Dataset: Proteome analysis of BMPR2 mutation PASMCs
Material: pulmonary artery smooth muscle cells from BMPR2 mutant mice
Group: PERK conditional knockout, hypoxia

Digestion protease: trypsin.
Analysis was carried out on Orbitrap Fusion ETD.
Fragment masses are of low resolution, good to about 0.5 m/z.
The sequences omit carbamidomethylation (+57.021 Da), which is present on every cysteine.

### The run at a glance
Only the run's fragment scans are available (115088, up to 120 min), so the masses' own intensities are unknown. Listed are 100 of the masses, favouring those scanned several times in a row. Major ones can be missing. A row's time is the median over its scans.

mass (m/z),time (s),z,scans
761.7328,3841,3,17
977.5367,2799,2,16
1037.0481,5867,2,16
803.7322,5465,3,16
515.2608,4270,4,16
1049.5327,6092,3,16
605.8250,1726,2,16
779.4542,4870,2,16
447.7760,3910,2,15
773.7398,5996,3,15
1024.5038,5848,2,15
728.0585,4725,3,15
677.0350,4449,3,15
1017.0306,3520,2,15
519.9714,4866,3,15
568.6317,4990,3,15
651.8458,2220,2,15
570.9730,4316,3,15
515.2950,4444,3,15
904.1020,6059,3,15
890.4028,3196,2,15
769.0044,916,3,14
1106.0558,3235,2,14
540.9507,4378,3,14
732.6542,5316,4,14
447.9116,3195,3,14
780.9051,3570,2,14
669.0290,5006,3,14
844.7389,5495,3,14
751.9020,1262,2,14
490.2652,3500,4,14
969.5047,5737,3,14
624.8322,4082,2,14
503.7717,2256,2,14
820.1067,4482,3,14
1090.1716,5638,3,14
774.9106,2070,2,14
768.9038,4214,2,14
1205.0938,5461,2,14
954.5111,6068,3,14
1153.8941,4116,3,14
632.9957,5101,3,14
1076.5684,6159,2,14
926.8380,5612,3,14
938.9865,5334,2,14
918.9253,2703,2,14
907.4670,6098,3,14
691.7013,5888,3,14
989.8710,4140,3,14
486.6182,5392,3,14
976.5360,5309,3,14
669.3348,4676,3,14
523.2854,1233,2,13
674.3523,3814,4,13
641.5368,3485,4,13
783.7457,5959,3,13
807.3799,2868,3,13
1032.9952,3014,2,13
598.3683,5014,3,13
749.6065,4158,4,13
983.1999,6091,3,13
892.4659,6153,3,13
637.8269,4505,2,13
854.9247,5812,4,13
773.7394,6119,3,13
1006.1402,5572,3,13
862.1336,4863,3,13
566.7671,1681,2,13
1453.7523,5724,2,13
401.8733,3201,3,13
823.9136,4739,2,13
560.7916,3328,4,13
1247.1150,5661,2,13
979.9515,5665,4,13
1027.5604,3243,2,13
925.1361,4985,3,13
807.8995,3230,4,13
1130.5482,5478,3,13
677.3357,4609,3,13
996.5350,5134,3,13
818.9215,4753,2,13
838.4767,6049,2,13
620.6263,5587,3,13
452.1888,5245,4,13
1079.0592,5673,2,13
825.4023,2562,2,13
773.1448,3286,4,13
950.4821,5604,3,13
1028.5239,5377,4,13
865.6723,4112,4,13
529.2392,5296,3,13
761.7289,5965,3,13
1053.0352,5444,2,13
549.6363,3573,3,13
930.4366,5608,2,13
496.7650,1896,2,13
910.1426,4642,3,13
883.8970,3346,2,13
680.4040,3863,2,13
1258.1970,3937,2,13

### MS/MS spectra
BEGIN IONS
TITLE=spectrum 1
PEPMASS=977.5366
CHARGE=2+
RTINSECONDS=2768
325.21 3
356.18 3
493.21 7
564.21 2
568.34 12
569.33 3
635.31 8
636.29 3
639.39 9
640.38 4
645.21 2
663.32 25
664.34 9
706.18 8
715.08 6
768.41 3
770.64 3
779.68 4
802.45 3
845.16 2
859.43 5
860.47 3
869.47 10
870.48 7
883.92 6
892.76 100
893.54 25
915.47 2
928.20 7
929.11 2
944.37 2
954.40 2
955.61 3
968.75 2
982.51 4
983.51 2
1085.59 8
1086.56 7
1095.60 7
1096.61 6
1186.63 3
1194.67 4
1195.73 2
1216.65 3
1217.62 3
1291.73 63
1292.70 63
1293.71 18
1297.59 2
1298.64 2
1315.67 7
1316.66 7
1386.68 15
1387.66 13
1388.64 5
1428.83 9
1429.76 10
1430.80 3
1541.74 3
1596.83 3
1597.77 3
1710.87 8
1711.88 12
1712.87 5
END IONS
Top candidate: VAPEEHPVLLTEAPLNPK
Confidence: 0.99
Source protein: Actin, cytoplasmic 2 (Actg1, P63260) (or a close relative)
Interpreted peaks: 892.76 [y16++], 1291.73 [y12], 1292.70 [y12 13C], 663.32 [b6], 1386.68 [b13], 1387.66 [b13 13C], 568.34 [y5], 869.47 [y8], 1429.76 [y13 13C], 664.34 [b6 13C], 1428.83 [y13], 639.39 [y6], 1710.87 [b16], 635.31 [a6], 1085.59 [b10], 928.20 [y17++], 1095.60 [y10], 1315.67 [b12], 1086.56 [b10 13C], 1316.66 [b12 13C], 870.48 [y8 13C], 715.08 [y13++], 1096.61 [y10 13C], 859.43 [b8], 1194.67 [y11], 640.38 [y6 13C], 982.51 [y9], 768.41 [y7], 569.33 [y5 13C], 1597.77 [b15 13C], 1596.83 [b15], 1186.63 [b11], 860.47 [b8 13C], 983.51 [y9 13C], 1195.73 [y11 13C], 645.21 [b6-H2O], 1297.59 [b12-H2O]

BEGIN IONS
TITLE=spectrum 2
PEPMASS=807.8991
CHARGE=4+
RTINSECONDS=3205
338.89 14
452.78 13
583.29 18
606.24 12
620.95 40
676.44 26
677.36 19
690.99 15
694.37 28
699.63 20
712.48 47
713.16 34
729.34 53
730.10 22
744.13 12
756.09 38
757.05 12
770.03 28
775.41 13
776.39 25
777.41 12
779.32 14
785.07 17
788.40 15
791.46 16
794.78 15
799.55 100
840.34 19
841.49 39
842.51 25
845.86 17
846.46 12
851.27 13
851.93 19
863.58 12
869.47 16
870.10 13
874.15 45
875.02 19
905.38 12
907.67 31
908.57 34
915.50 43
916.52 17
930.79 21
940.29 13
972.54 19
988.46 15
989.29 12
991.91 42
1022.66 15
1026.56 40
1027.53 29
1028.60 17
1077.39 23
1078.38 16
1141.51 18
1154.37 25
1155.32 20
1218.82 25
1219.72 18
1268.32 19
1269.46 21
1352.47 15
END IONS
Top candidate: QQTQHAVEGDCDIHVLKQDGQFSVLFTK
Confidence: 0.99
Source protein: Alpha-2-HS-glycoprotein (AHSG, P12763, Bos taurus), a common contaminant
Interpreted peaks: 712.48 [y18+++], 874.15 [y15++], 915.50 [y24+++], 991.91 [y26+++], 1026.56 [y9], 620.95 [y16+++], 841.49 [y7], 756.09 [y13++], 907.67 [b16-H2O++ or b24+++], 1027.53 [y9 13C], 694.37 [y6 or b6], 770.03 [y20+++], 1218.82 [y21++], 1154.37 [y20++], 842.51 [y7 13C], 776.39 [b7-NH3], 930.79 [y16++], 1268.32 [y22++ or b22++], 583.29 [y15+++], 1141.51 [y10], 845.86 [y22+++ or b22+++], 775.41 [b7-H2O], 606.24 [b5-NH3], 905.38 [b8-NH3], 777.41 [b7-NH3 13C]

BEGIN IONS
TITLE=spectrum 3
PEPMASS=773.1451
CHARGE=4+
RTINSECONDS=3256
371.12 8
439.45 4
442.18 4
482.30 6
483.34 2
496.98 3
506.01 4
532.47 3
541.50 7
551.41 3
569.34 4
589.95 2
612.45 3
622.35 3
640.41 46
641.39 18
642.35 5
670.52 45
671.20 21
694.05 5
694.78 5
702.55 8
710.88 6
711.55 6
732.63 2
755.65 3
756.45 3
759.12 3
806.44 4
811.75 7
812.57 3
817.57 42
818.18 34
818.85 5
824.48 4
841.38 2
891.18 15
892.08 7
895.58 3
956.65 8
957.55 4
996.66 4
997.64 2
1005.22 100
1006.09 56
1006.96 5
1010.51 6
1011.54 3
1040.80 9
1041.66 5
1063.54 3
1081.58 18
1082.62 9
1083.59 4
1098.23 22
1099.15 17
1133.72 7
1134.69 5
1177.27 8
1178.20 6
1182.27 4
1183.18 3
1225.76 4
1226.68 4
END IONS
Top candidate: RVIISAPSADAPMFVMGVNHEKYDNSLK
Confidence: 0.99
Source protein: Glyceraldehyde-3-phosphate dehydrogenase (Gapdh, P16858)
Interpreted peaks: 1005.22 [y17++], 640.41 [b6], 670.52 [y17+++], 817.57 [y14++], 1098.23 [y19++], 641.39 [b6 13C], 1081.58 [b11], 891.18 [y15++], 1082.62 [b11 13C], 1040.80 [y18++], 956.65 [y16++], 702.55 [y12++], 1177.27 [y21++], 1010.51 [b10], 482.30 [b4], 569.34 [b5], 1225.76 [y22++], 824.48 [b8], 806.44 [b8-H2O], 551.41 [b5-H2O], 1063.54 [b11-H2O], 1011.54 [b10 13C], 622.35 [b6-H2O], 895.58 [b9], 483.34 [b4 13C]

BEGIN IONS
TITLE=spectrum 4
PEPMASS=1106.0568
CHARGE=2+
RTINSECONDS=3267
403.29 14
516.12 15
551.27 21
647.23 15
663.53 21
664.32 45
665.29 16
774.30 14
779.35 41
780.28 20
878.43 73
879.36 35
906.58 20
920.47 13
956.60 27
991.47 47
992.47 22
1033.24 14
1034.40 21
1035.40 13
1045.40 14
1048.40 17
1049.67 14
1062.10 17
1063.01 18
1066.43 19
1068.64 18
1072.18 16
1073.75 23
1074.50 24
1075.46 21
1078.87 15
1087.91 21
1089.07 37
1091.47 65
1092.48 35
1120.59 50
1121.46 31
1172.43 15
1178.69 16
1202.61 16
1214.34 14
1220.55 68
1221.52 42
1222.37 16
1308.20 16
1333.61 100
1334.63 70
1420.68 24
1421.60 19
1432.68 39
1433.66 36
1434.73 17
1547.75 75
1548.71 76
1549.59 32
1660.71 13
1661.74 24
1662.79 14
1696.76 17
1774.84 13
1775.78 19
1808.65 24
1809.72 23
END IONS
Top candidate: LGEHNIDVLEGNEQFINAAK
Confidence: 0.99
Source protein: Trypsin (P00761, Sus scrofa), a common contaminant
Interpreted peaks: 1333.61 [y12], 1547.75 [y14], 878.43 [b8], 1334.63 [y12 13C], 1220.55 [y11], 1091.47 [y10], 1120.59 [b10], 991.47 [b9], 664.32 [b6], 1221.52 [y11 13C], 779.35 [b7], 1432.68 [y13], 1433.66 [y13 13C], 1092.48 [y10 13C], 879.36 [b8 13C], 1121.46 [b10 13C], 956.60 [y17++], 1420.68 [b13], 1074.50 [y10-NH3], 992.47 [b9 13C], 551.27 [b5], 663.53 [y6], 1075.46 [y10-NH3 13C], 1034.40 [y9], 780.28 [b7 13C], 1421.60 [b13 13C], 1202.61 [y11-H2O], 665.29 [b6 13C], 647.23 [b6-NH3], 1049.67 [y19++], 403.29 [y4], 774.30 [y14++ or y7-NH3], 1660.71 [y15], 1774.84 [y16], 920.47 [y8], 1035.40 [y9 13C]

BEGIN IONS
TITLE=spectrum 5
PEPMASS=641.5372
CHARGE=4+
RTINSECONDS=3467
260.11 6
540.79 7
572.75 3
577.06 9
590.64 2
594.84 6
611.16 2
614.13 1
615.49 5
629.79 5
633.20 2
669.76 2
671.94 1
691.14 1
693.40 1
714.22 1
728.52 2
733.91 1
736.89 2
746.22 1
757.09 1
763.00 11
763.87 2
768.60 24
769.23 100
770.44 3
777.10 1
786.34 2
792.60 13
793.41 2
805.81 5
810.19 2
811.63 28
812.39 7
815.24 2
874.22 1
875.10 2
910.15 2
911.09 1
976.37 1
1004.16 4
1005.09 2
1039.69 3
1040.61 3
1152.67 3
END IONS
Top candidate: MGAPEAGMAEYLFDKHTLGHGDES
Confidence: 0.99
Source protein: Ferritin heavy chain (Fth1, P09528)
Interpreted peaks: 811.63 [y23+++], 768.60 [y21+++], 792.60 [y22+++], 763.00 [y21-H2O+++], 540.79 [y10++], 260.11 [b3], 1004.16 [y18++], 1039.69 [y19++], 1152.67 [y21++], 810.19 [y14++], 910.15 [y16++], 815.24 [y8]

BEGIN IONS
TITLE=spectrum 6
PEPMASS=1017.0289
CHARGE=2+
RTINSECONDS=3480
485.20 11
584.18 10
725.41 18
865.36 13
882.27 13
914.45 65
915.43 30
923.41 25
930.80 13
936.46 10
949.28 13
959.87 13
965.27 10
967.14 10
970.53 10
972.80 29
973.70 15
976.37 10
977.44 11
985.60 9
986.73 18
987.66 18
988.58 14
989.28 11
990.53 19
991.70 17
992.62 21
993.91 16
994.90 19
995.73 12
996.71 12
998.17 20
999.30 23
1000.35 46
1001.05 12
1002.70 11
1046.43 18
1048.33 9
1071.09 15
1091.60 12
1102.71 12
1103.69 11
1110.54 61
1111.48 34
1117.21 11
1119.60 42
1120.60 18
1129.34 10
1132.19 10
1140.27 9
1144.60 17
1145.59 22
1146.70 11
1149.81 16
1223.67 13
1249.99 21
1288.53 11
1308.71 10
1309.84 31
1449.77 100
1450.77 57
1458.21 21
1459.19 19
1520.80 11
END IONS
Top candidate: GIVN(deam)GAAPELPVPTGGPMAGAR
Confidence: 0.85
Source protein: V-type proton ATPase subunit B, brain isoform (Atp6v1b2, P62814)
Interpreted peaks: 1449.77 [y15], 914.45 [y10], 1110.54 [y12], 1450.77 [y15 13C], 1119.60 [b12], 1111.48 [y12 13C], 915.43 [y10 13C], 923.41 [b10], 725.41 [y15++], 1120.60 [b12 13C], 1223.67 [y13], 1091.60 [a12], 1520.80 [y16], 485.20 [a6]

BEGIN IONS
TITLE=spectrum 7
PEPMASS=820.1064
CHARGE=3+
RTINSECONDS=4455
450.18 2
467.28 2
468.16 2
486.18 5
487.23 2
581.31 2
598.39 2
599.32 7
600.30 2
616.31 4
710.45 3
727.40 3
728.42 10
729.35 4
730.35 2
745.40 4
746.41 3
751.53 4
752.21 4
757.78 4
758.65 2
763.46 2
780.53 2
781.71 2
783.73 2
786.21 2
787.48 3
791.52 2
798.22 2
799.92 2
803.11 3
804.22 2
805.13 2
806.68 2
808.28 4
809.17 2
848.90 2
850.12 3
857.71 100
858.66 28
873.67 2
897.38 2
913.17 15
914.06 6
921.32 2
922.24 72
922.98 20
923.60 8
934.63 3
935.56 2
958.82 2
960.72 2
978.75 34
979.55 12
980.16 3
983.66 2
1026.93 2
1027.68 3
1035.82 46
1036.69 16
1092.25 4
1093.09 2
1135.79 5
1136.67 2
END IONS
Top candidate: GMSLNLEPDNVGVVVFGNDKLIK
Confidence: 0.99
Source protein: ATP synthase F(1) complex subunit alpha, mitochondrial (Atp5f1a, Q03265)
Interpreted peaks: 857.71 [y16++], 922.24 [y17++ or b18++], 1035.82 [y19++], 978.75 [y18++], 913.17 [b18-H2O++ or y17-H2O++], 728.42 [b7-NH3 or y20+++], 486.18 [b5-NH3], 1135.79 [y21++], 745.40 [b7], 1092.25 [y20++], 727.40 [b7-H2O], 934.63 [y8], 787.48 [y7], 935.56 [y8 13C], 487.23 [b5-NH3 13C]

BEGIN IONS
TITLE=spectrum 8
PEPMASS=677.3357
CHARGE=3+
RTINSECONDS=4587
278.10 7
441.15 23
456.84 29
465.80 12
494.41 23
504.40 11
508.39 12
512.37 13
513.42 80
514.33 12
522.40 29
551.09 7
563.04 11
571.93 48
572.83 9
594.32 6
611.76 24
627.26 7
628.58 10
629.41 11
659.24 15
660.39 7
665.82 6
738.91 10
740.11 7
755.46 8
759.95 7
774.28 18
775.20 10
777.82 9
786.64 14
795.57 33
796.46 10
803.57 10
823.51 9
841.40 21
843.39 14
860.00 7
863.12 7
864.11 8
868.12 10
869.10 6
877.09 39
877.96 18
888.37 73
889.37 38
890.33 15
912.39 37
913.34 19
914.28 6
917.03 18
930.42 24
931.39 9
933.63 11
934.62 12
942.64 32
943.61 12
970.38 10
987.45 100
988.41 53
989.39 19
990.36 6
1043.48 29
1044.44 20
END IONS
Top candidate: RLEDLSESIVNDFAYMK
Confidence: 0.99
Source protein: Transmembrane emp24 domain-containing protein 10 (Tmed10, Q9D1D4)
Interpreted peaks: 987.45 [y8], 513.42 [b9-H2O++], 888.37 [y7], 988.41 [y8 13C], 571.93 [b10++], 877.09 [b15++], 889.37 [y7 13C], 912.39 [b8-H2O], 795.57 [b14++], 942.64 [b16++], 456.84 [b8-H2O++], 522.40 [b9++], 1043.48 [b9], 930.42 [b8], 441.15 [y3], 494.41 [y8++], 1044.44 [b9 13C], 913.34 [b8-H2O 13C], 774.28 [y6], 659.24 [y5], 843.39 [b7], 465.80 [b8++], 933.63 [b16-H2O++], 868.12 [b15-H2O++], 775.20 [y6 13C], 970.38 [y8-NH3], 931.39 [b8 13C], 278.10 [y2], 759.95 [b13++], 660.39 [y5 13C], 627.26 [b5], 551.09 [y9++], 594.32 [y10++]

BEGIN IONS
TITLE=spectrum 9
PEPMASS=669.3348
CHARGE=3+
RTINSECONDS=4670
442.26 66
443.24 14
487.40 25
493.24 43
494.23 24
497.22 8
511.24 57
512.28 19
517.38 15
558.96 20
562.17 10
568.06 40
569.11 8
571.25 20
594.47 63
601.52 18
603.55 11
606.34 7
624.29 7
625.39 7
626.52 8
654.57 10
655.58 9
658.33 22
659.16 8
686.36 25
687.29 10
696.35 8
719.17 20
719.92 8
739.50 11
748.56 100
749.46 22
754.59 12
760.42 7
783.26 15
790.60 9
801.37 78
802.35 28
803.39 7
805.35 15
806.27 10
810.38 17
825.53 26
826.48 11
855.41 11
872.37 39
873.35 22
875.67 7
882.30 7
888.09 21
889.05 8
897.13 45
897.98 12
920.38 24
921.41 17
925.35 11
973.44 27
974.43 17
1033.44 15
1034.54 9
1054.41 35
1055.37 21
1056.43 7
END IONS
Top candidate: VNPTVFFDITADDEPLGR
Confidence: 0.99
Source protein: Peptidyl-prolyl cis-trans isomerase A (Ppia, P17742)
Interpreted peaks: 748.56 [y13++], 801.37 [y7], 442.26 [y4], 594.47 [b11-H2O++], 511.24 [b5], 897.13 [y16++], 493.24 [b5-H2O], 568.06 [b10++], 872.37 [y8], 802.35 [y7 13C], 973.44 [y9], 686.36 [y6], 487.40 [y9++], 920.38 [b8], 658.33 [b6], 873.35 [y8 13C], 888.09 [b16++ or y16-H2O++], 558.96 [b10-H2O++], 571.25 [y5], 512.28 [b5 13C], 601.52 [y11++], 921.41 [b8 13C], 974.43 [y9 13C], 805.35 [b7], 517.38 [b9++], 1033.44 [b9], 443.24 [y4 13C], 603.55 [b11++], 806.27 [b7 13C], 687.29 [y6 13C], 1034.54 [b9 13C], 659.16 [b6 13C]

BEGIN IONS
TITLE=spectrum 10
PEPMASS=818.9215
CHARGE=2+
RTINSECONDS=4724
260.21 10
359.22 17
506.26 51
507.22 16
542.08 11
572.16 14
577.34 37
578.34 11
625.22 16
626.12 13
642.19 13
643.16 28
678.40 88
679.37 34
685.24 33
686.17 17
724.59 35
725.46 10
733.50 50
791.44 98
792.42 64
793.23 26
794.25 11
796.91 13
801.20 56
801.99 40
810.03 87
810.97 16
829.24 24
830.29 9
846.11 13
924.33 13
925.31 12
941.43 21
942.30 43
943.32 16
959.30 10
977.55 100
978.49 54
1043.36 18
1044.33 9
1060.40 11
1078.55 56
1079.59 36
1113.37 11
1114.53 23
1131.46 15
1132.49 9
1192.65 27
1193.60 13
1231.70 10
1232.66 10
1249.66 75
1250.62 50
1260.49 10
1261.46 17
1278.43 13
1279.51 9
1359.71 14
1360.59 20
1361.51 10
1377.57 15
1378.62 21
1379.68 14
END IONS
Top candidate: GNSEGNTWLTAFVLK
Confidence: 0.99
Source protein: Alpha-2-macroglobulin (A2M, Q7SIH1, Bos taurus), a common contaminant
Interpreted peaks: 977.55 [y8], 791.44 [y7], 678.40 [y6], 810.03 [p-H2O++], 1249.66 [y11], 792.42 [y7 13C], 1078.55 [y9], 978.49 [y8 13C], 506.26 [y4], 1250.62 [y11 13C], 733.50 [y13++], 577.34 [y5], 1079.59 [y9 13C], 679.37 [y6 13C], 643.16 [b7-NH3], 1192.65 [y10], 829.24 [b8-NH3], 1114.53 [b11-NH3], 1378.62 [y12], 941.43 [b9-H2O], 1360.59 [b13-NH3], 1043.36 [b10-NH3], 1261.46 [b12-NH3], 359.22 [y3], 507.22 [y4 13C], 625.22 [y11++], 1377.57 [b13], 1131.46 [b11], 1379.68 [y12 13C], 1193.60 [y10 13C], 642.19 [b7-H2O], 1278.43 [b12], 1060.40 [b10], 1113.37 [b11-H2O], 578.34 [y5 13C], 542.08 [b6-NH3], 260.21 [y2], 959.30 [b9], 1361.51 [b13-NH3 13C], 1260.49 [b12-H2O], 1279.51 [b12 13C], 1044.33 [b10-NH3 13C], 830.29 [b8-NH3 13C], 1132.49 [b11 13C]

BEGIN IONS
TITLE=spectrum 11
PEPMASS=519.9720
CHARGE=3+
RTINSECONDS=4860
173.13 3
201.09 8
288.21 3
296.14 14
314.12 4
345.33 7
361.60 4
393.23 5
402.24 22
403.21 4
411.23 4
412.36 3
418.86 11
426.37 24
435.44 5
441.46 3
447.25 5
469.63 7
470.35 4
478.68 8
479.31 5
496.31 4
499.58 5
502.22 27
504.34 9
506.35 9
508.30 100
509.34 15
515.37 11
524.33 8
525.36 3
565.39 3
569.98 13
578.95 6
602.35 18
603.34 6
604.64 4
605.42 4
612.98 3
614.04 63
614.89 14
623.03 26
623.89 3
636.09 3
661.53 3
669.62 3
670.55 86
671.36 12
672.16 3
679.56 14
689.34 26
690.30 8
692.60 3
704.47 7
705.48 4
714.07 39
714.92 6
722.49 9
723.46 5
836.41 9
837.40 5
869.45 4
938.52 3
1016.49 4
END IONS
Top candidate: ISLPLPTFSSLNLR
Confidence: 0.99
Source protein: Vimentin (Vim, P20152)
Interpreted peaks: 670.55 [y12-H2O++], 614.04 [y11-H2O++], 714.07 [y13-H2O++], 623.03 [y11++], 689.34 [y6], 426.37 [b8-H2O++], 402.24 [y3], 602.35 [y5], 679.56 [y12++], 296.14 [b3-H2O], 569.98 [b11-H2O++], 418.86 [y7++], 515.37 [y4], 506.35 [b5-H2O], 836.41 [y7], 722.49 [b7], 478.68 [b9++], 201.09 [b2], 524.33 [b5], 690.30 [y6 13C], 704.47 [b7-H2O], 578.95 [b11++], 393.23 [b4-H2O], 435.44 [b8++], 723.46 [b7 13C], 837.40 [y7 13C], 869.45 [b8], 403.21 [y3 13C], 411.23 [b4], 314.12 [b3], 705.48 [b7-H2O 13C], 496.31 [a5], 288.21 [y2], 173.13 [a2], 525.36 [b5 13C], 938.52 [b9-H2O]

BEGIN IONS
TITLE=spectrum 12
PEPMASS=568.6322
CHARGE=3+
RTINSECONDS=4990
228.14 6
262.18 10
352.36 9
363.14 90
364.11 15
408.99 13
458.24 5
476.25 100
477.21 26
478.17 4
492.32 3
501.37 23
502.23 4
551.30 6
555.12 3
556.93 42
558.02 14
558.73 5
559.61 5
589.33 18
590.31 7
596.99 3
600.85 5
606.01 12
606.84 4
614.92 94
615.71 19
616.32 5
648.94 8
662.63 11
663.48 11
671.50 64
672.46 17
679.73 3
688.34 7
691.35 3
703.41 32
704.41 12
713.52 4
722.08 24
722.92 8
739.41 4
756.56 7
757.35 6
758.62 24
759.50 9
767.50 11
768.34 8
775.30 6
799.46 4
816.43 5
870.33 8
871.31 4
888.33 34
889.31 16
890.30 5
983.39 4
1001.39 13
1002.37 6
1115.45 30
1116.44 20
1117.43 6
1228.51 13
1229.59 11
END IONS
Top candidate: GLGTDEDSILNLLTSR
Confidence: 0.99
Source protein: Annexin A5 (Anxa5, P48036)
Interpreted peaks: 476.25 [y4], 614.92 [b12++], 363.14 [y3], 671.50 [b13++], 888.33 [b9], 703.41 [y6], 1115.45 [b11], 477.21 [y4 13C], 722.08 [b14++], 501.37 [b10++], 1116.44 [b11 13C], 589.33 [y5], 889.31 [b9 13C], 364.11 [y3 13C], 1228.51 [b12], 408.99 [y7++], 1001.39 [b10], 704.41 [y6 13C], 606.01 [b12-H2O++], 767.50 [y14++], 1229.59 [b12 13C], 262.18 [y2], 352.36 [y6++], 870.33 [b9-H2O], 590.31 [y5 13C], 1002.37 [b10 13C], 775.30 [b8], 228.14 [b3], 816.43 [y7], 458.24 [y4-H2O], 871.31 [b9-H2O 13C], 799.46 [y7-NH3], 983.39 [b10-H2O], 492.32 [b10-H2O++], 555.12 [b6-H2O]

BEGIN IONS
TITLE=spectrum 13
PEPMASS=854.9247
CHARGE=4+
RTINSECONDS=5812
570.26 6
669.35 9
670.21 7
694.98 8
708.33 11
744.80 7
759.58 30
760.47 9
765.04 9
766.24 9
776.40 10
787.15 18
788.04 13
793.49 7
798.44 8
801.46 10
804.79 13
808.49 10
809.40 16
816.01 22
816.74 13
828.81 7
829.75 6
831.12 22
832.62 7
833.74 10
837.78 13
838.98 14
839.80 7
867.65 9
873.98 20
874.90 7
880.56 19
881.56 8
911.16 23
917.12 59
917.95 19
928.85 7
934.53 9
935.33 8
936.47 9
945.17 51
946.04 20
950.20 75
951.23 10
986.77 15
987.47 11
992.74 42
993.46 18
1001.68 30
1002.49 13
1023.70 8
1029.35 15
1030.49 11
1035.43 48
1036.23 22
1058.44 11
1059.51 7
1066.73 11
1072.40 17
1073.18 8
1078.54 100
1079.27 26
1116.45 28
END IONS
Top candidate: ALEQQVEEMKTQLEELEDELQATEDAKLR
Confidence: 0.99
Source protein: Myosin-9 (Myh9, Q8VDD5)
Interpreted peaks: 1078.54 [y27+++], 950.20 [y24+++ or b16++], 917.12 [y23+++], 945.17 [y16++], 1035.43 [y26+++], 992.74 [y25+++ or y17-H2O++], 1001.68 [y17++], 816.01 [y14++], 880.56 [y15++], 1058.44 [b9], 708.33 [b12++], 765.04 [b13++], 669.35 [b6], 798.44 [b7], 832.62 [y7], 1059.51 [b9 13C], 570.26 [b5]

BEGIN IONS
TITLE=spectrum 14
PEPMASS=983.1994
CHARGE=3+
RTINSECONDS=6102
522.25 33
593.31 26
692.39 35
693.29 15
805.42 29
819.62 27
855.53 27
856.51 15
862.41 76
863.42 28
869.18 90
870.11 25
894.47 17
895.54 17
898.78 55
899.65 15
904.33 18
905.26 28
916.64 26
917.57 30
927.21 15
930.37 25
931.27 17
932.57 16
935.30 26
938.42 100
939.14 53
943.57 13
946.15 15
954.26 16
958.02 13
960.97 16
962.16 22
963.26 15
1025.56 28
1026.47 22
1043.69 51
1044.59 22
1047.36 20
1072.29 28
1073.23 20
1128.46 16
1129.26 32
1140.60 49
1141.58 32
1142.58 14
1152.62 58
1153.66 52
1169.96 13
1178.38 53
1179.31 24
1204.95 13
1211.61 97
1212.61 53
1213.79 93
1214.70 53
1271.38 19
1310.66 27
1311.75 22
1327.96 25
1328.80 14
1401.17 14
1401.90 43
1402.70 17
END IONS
Top candidate: TIVAINKDPEAPIFQVADYGIVADLFK
Confidence: 0.99
Source protein: Electron transfer flavoprotein subunit alpha, mitochondrial (Etfa, Q99LC5)
Interpreted peaks: 1211.61 [y11], 1213.79 [b23++], 869.18 [b16++], 862.41 [y8], 1152.62 [b11], 898.78 [y16++], 1178.38 [b22++], 1212.61 [y11 13C], 1153.66 [b11 13C], 1043.69 [b19++], 1140.60 [y10], 692.39 [y6], 522.25 [y4], 1141.58 [y10 13C], 805.42 [y7], 863.42 [y8 13C], 1025.56 [y9], 1072.29 [b20++], 1310.66 [y12], 819.62 [b15++], 855.53 [b8], 593.31 [y5], 1327.96 [b25++], 962.16 [b18++], 1311.75 [y12 13C], 1026.47 [y9 13C], 1047.36 [y19++], 1271.38 [b24++], 1128.46 [b21++], 856.51 [b8 13C], 693.29 [y6 13C], 1401.17 [b26++]

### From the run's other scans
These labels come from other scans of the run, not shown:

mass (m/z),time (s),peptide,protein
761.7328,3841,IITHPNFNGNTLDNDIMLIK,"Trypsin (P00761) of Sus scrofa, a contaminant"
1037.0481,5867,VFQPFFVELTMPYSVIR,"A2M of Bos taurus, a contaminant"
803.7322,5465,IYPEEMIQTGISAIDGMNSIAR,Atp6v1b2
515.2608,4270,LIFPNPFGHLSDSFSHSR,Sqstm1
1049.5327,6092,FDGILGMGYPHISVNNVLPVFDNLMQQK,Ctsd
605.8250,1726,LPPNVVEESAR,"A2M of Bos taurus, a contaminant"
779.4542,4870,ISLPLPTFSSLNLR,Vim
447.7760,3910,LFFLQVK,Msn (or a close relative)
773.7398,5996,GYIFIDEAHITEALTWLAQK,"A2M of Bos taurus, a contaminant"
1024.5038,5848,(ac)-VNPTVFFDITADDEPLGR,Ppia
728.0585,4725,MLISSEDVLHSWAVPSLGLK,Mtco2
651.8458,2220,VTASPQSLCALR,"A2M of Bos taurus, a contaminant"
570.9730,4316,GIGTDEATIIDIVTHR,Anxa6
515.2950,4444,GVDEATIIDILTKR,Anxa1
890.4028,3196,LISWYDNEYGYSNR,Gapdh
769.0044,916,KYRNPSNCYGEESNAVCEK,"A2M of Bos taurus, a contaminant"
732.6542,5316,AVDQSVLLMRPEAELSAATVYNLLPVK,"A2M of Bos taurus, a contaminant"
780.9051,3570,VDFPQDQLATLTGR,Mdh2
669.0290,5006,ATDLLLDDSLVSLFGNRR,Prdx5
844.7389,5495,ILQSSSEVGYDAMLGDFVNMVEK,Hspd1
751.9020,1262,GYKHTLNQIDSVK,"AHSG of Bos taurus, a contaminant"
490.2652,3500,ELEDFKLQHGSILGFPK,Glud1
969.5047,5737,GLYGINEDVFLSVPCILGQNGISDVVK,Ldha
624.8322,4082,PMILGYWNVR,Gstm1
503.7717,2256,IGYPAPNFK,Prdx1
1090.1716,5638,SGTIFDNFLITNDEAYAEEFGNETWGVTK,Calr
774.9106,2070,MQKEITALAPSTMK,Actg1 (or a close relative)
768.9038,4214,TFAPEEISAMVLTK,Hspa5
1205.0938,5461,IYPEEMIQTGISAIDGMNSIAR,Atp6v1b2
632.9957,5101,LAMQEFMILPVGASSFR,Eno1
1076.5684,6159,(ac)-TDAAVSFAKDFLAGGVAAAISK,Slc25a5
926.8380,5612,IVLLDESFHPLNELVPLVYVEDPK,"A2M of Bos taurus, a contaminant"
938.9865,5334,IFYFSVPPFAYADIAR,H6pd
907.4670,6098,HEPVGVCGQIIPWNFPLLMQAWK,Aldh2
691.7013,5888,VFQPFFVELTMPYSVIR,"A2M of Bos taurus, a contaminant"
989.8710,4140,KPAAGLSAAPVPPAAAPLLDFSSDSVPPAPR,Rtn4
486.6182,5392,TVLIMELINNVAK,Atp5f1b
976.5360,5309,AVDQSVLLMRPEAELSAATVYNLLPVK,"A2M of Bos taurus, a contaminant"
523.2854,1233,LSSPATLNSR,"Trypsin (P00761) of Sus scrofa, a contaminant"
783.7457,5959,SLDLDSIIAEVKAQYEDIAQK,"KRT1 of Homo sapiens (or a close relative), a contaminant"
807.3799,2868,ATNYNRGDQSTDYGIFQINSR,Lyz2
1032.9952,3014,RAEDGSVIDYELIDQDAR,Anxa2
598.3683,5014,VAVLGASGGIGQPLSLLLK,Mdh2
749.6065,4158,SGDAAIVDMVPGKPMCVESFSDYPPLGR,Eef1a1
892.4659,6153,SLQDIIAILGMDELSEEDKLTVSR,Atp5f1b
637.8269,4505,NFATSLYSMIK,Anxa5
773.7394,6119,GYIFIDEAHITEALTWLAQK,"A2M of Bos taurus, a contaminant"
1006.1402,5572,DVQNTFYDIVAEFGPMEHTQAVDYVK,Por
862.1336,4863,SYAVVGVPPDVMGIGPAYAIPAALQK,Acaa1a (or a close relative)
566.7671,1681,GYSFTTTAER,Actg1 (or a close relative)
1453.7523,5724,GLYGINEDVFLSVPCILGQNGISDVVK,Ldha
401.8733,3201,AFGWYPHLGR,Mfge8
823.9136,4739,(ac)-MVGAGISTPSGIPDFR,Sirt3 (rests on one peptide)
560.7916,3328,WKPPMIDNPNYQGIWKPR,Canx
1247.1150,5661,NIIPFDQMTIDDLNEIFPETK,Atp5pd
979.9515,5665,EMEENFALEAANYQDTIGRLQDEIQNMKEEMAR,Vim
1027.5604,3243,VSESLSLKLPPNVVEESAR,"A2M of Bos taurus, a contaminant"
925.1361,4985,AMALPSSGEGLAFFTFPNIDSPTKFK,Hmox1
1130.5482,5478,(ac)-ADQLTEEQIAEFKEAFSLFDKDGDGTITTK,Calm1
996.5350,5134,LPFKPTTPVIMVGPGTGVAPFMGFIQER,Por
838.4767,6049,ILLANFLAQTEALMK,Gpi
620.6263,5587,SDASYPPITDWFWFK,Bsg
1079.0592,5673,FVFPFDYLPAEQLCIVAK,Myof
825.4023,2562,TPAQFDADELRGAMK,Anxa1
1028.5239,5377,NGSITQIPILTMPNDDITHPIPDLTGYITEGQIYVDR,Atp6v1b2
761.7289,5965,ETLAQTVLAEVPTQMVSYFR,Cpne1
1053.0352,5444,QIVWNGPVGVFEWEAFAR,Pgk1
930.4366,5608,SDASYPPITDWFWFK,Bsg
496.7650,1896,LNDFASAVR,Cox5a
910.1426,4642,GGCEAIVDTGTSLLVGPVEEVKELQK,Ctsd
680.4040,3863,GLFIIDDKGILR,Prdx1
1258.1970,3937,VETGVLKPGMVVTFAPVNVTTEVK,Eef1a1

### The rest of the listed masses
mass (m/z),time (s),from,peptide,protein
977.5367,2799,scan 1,VAPEEHPVLLTEAPLNPK,Actg1 (or a close relative)
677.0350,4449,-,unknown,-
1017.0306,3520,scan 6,GIVN(deam)GAAPELPVPTGGPMAGAR,Atp6v1b2
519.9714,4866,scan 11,ISLPLPTFSSLNLR,Vim
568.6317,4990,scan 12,GLGTDEDSILNLLTSR,Anxa5
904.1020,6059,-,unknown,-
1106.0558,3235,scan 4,LGEHNIDVLEGNEQFINAAK,"Trypsin (P00761) of Sus scrofa, a contaminant"
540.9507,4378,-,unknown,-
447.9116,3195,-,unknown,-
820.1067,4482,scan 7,GMSLNLEPDNVGVVVFGNDKLIK,Atp5f1a
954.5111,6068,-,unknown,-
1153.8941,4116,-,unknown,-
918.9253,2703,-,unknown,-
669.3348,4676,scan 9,VNPTVFFDITADDEPLGR,Ppia
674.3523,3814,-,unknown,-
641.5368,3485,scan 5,MGAPEAGMAEYLFDKHTLGHGDES,Fth1
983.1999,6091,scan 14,TIVAINKDPEAPIFQVADYGIVADLFK,Etfa
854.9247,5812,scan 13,ALEQQVEEMKTQLEELEDELQATEDAKLR,Myh9
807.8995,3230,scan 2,QQTQHAVEGDCDIHVLKQDGQFSVLFTK,"AHSG of Bos taurus, a contaminant"
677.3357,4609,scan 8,RLEDLSESIVNDFAYMK,Tmed10
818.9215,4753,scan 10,GNSEGNTWLTAFVLK,"A2M of Bos taurus, a contaminant"
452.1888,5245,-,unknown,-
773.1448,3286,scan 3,RVIISAPSADAPMFVMGVNHEKYDNSLK,Gapdh
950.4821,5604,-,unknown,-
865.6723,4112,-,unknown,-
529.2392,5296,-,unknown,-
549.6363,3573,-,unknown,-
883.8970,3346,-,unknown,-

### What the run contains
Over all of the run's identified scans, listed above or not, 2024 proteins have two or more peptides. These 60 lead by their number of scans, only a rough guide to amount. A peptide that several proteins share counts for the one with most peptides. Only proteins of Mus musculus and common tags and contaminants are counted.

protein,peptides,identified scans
"Alpha-2-macroglobulin (A2M, Q7SIH1, Bos taurus), a common contaminant",118,1390
"Actin, cytoplasmic 2 (Actg1, P63260)",46,883
"Myosin-9 (Myh9, Q8VDD5)",191,788
"Peroxiredoxin-1 (Prdx1, P35700)",28,627
"Vimentin (Vim, P20152)",71,606
"Elongation factor 1-alpha 1 (Eef1a1, P10126)",40,587
"ATP synthase F(1) complex catalytic subunit beta, mitochondrial (Atp5f1b, P56480)",35,548
"Pyruvate kinase PKM (Pkm, P52480)",59,538
"Endoplasmic reticulum chaperone BiP (Hspa5, P20029)",51,504
"Glyceraldehyde-3-phosphate dehydrogenase (Gapdh, P16858)",39,499
"Annexin A2 (Anxa2, P07356)",39,468
"Albumin (ALB, P02769, Bos taurus), a common contaminant",65,417
"Histone H4 (H4c1, P62806)",20,411
"Protein disulfide-isomerase (P4hb, P09103)",56,387
"Alpha-enolase (Eno1, P17182)",48,387
"Annexin A5 (Anxa5, P48036)",45,367
"Filamin-A (Flna, Q8BTM8)",109,351
"ATP synthase F(1) complex subunit alpha, mitochondrial (Atp5f1a, Q03265)",47,351
"Moesin (Msn, P26041)",69,348
"Heat shock cognate 71 kDa protein (Hspa8, P63017)",52,345
"Histone H2B type 1-C/E/G (H2bc4, Q6ZWY9) (or a close relative)",15,310
"Endoplasmin (Hsp90b1, P08113)",61,300
"Prolow-density lipoprotein receptor-related protein 1 (Lrp1, Q91ZX7)",108,289
"Protein disulfide-isomerase A3 (Pdia3, P27773)",47,286
"Annexin A1 (Anxa1, P10107)",38,282
"Stress-70 protein, mitochondrial (Hspa9, P38647)",44,270
"Elongation factor 2 (Eef2, P58252)",51,268
"Calreticulin (Calr, P14211)",37,265
"Prelamin-A/C (Lmna, P48678)",64,240
"Heat shock protein HSP 90-beta (Hsp90ab1, P11499)",49,237
"Annexin A6 (Anxa6, P14824)",51,233
"Myoferlin (Myof, Q69ZN7)",80,232
"Malate dehydrogenase, mitochondrial (Mdh2, P08249)",31,232
"Cytoplasmic dynein 1 heavy chain 1 (Dync1h1, Q9JHU4)",100,227
"Histone H2A.J (H2aj, Q8R1M2) (or a close relative)",14,223
"Fructose-bisphosphate aldolase A (Aldoa, P05064)",37,222
"V-type proton ATPase catalytic subunit A (Atp6v1a, P50516)",35,222
"Plectin (Plec, Q9QXS1)",117,221
"Sodium/potassium-transporting ATPase subunit alpha-1 (Atp1a1, Q8VDN2)",51,221
"ADP/ATP translocase 2 (Slc25a5, P51881)",34,214
"Ras GTPase-activating-like protein IQGAP1 (Iqgap1, Q9JKF1)",73,213
"Trypsin (P00761, Sus scrofa), a common contaminant",8,207
"60 kDa heat shock protein, mitochondrial (Hspd1, P63038)",43,204
"Talin-1 (Tln1, P26039)",73,198
"Tenascin (Tnc, Q80YX1)",73,195
"V-type proton ATPase subunit B, brain isoform (Atp6v1b2, P62814)",28,194
"Trifunctional enzyme subunit alpha, mitochondrial (Hadha, Q8BMS1)",38,191
"Annexin A4 (Anxa4, P97429)",31,189
"Tubulin beta-5 chain (Tubb5, P99024)",26,189
"Phosphoglycerate kinase 1 (Pgk1, P09411)",31,185
"Aldehyde dehydrogenase, mitochondrial (Aldh2, P47738)",34,181
"Keratin, type II cytoskeletal 1 (KRT1, P04264, Homo sapiens), a common contaminant",41,176
"Ubiquitin-ribosomal protein eS31 fusion protein (Rps27a, P62983)",17,175
"Peptidyl-prolyl cis-trans isomerase A (Ppia, P17742)",16,174
"Ribosome-binding protein 1 (Rrbp1, Q99PL5)",67,172
"Amine oxidase [flavin-containing] A (Maoa, Q64133)",40,169
"Fibronectin (Fn1, P11276)",51,168
"Transitional endoplasmic reticulum ATPase (Vcp, Q01853)",45,167
"2-oxoglutarate dehydrogenase complex component E1 (Ogdh, Q60597)",37,166
"Ferritin heavy chain (Fth1, P09528)",20,166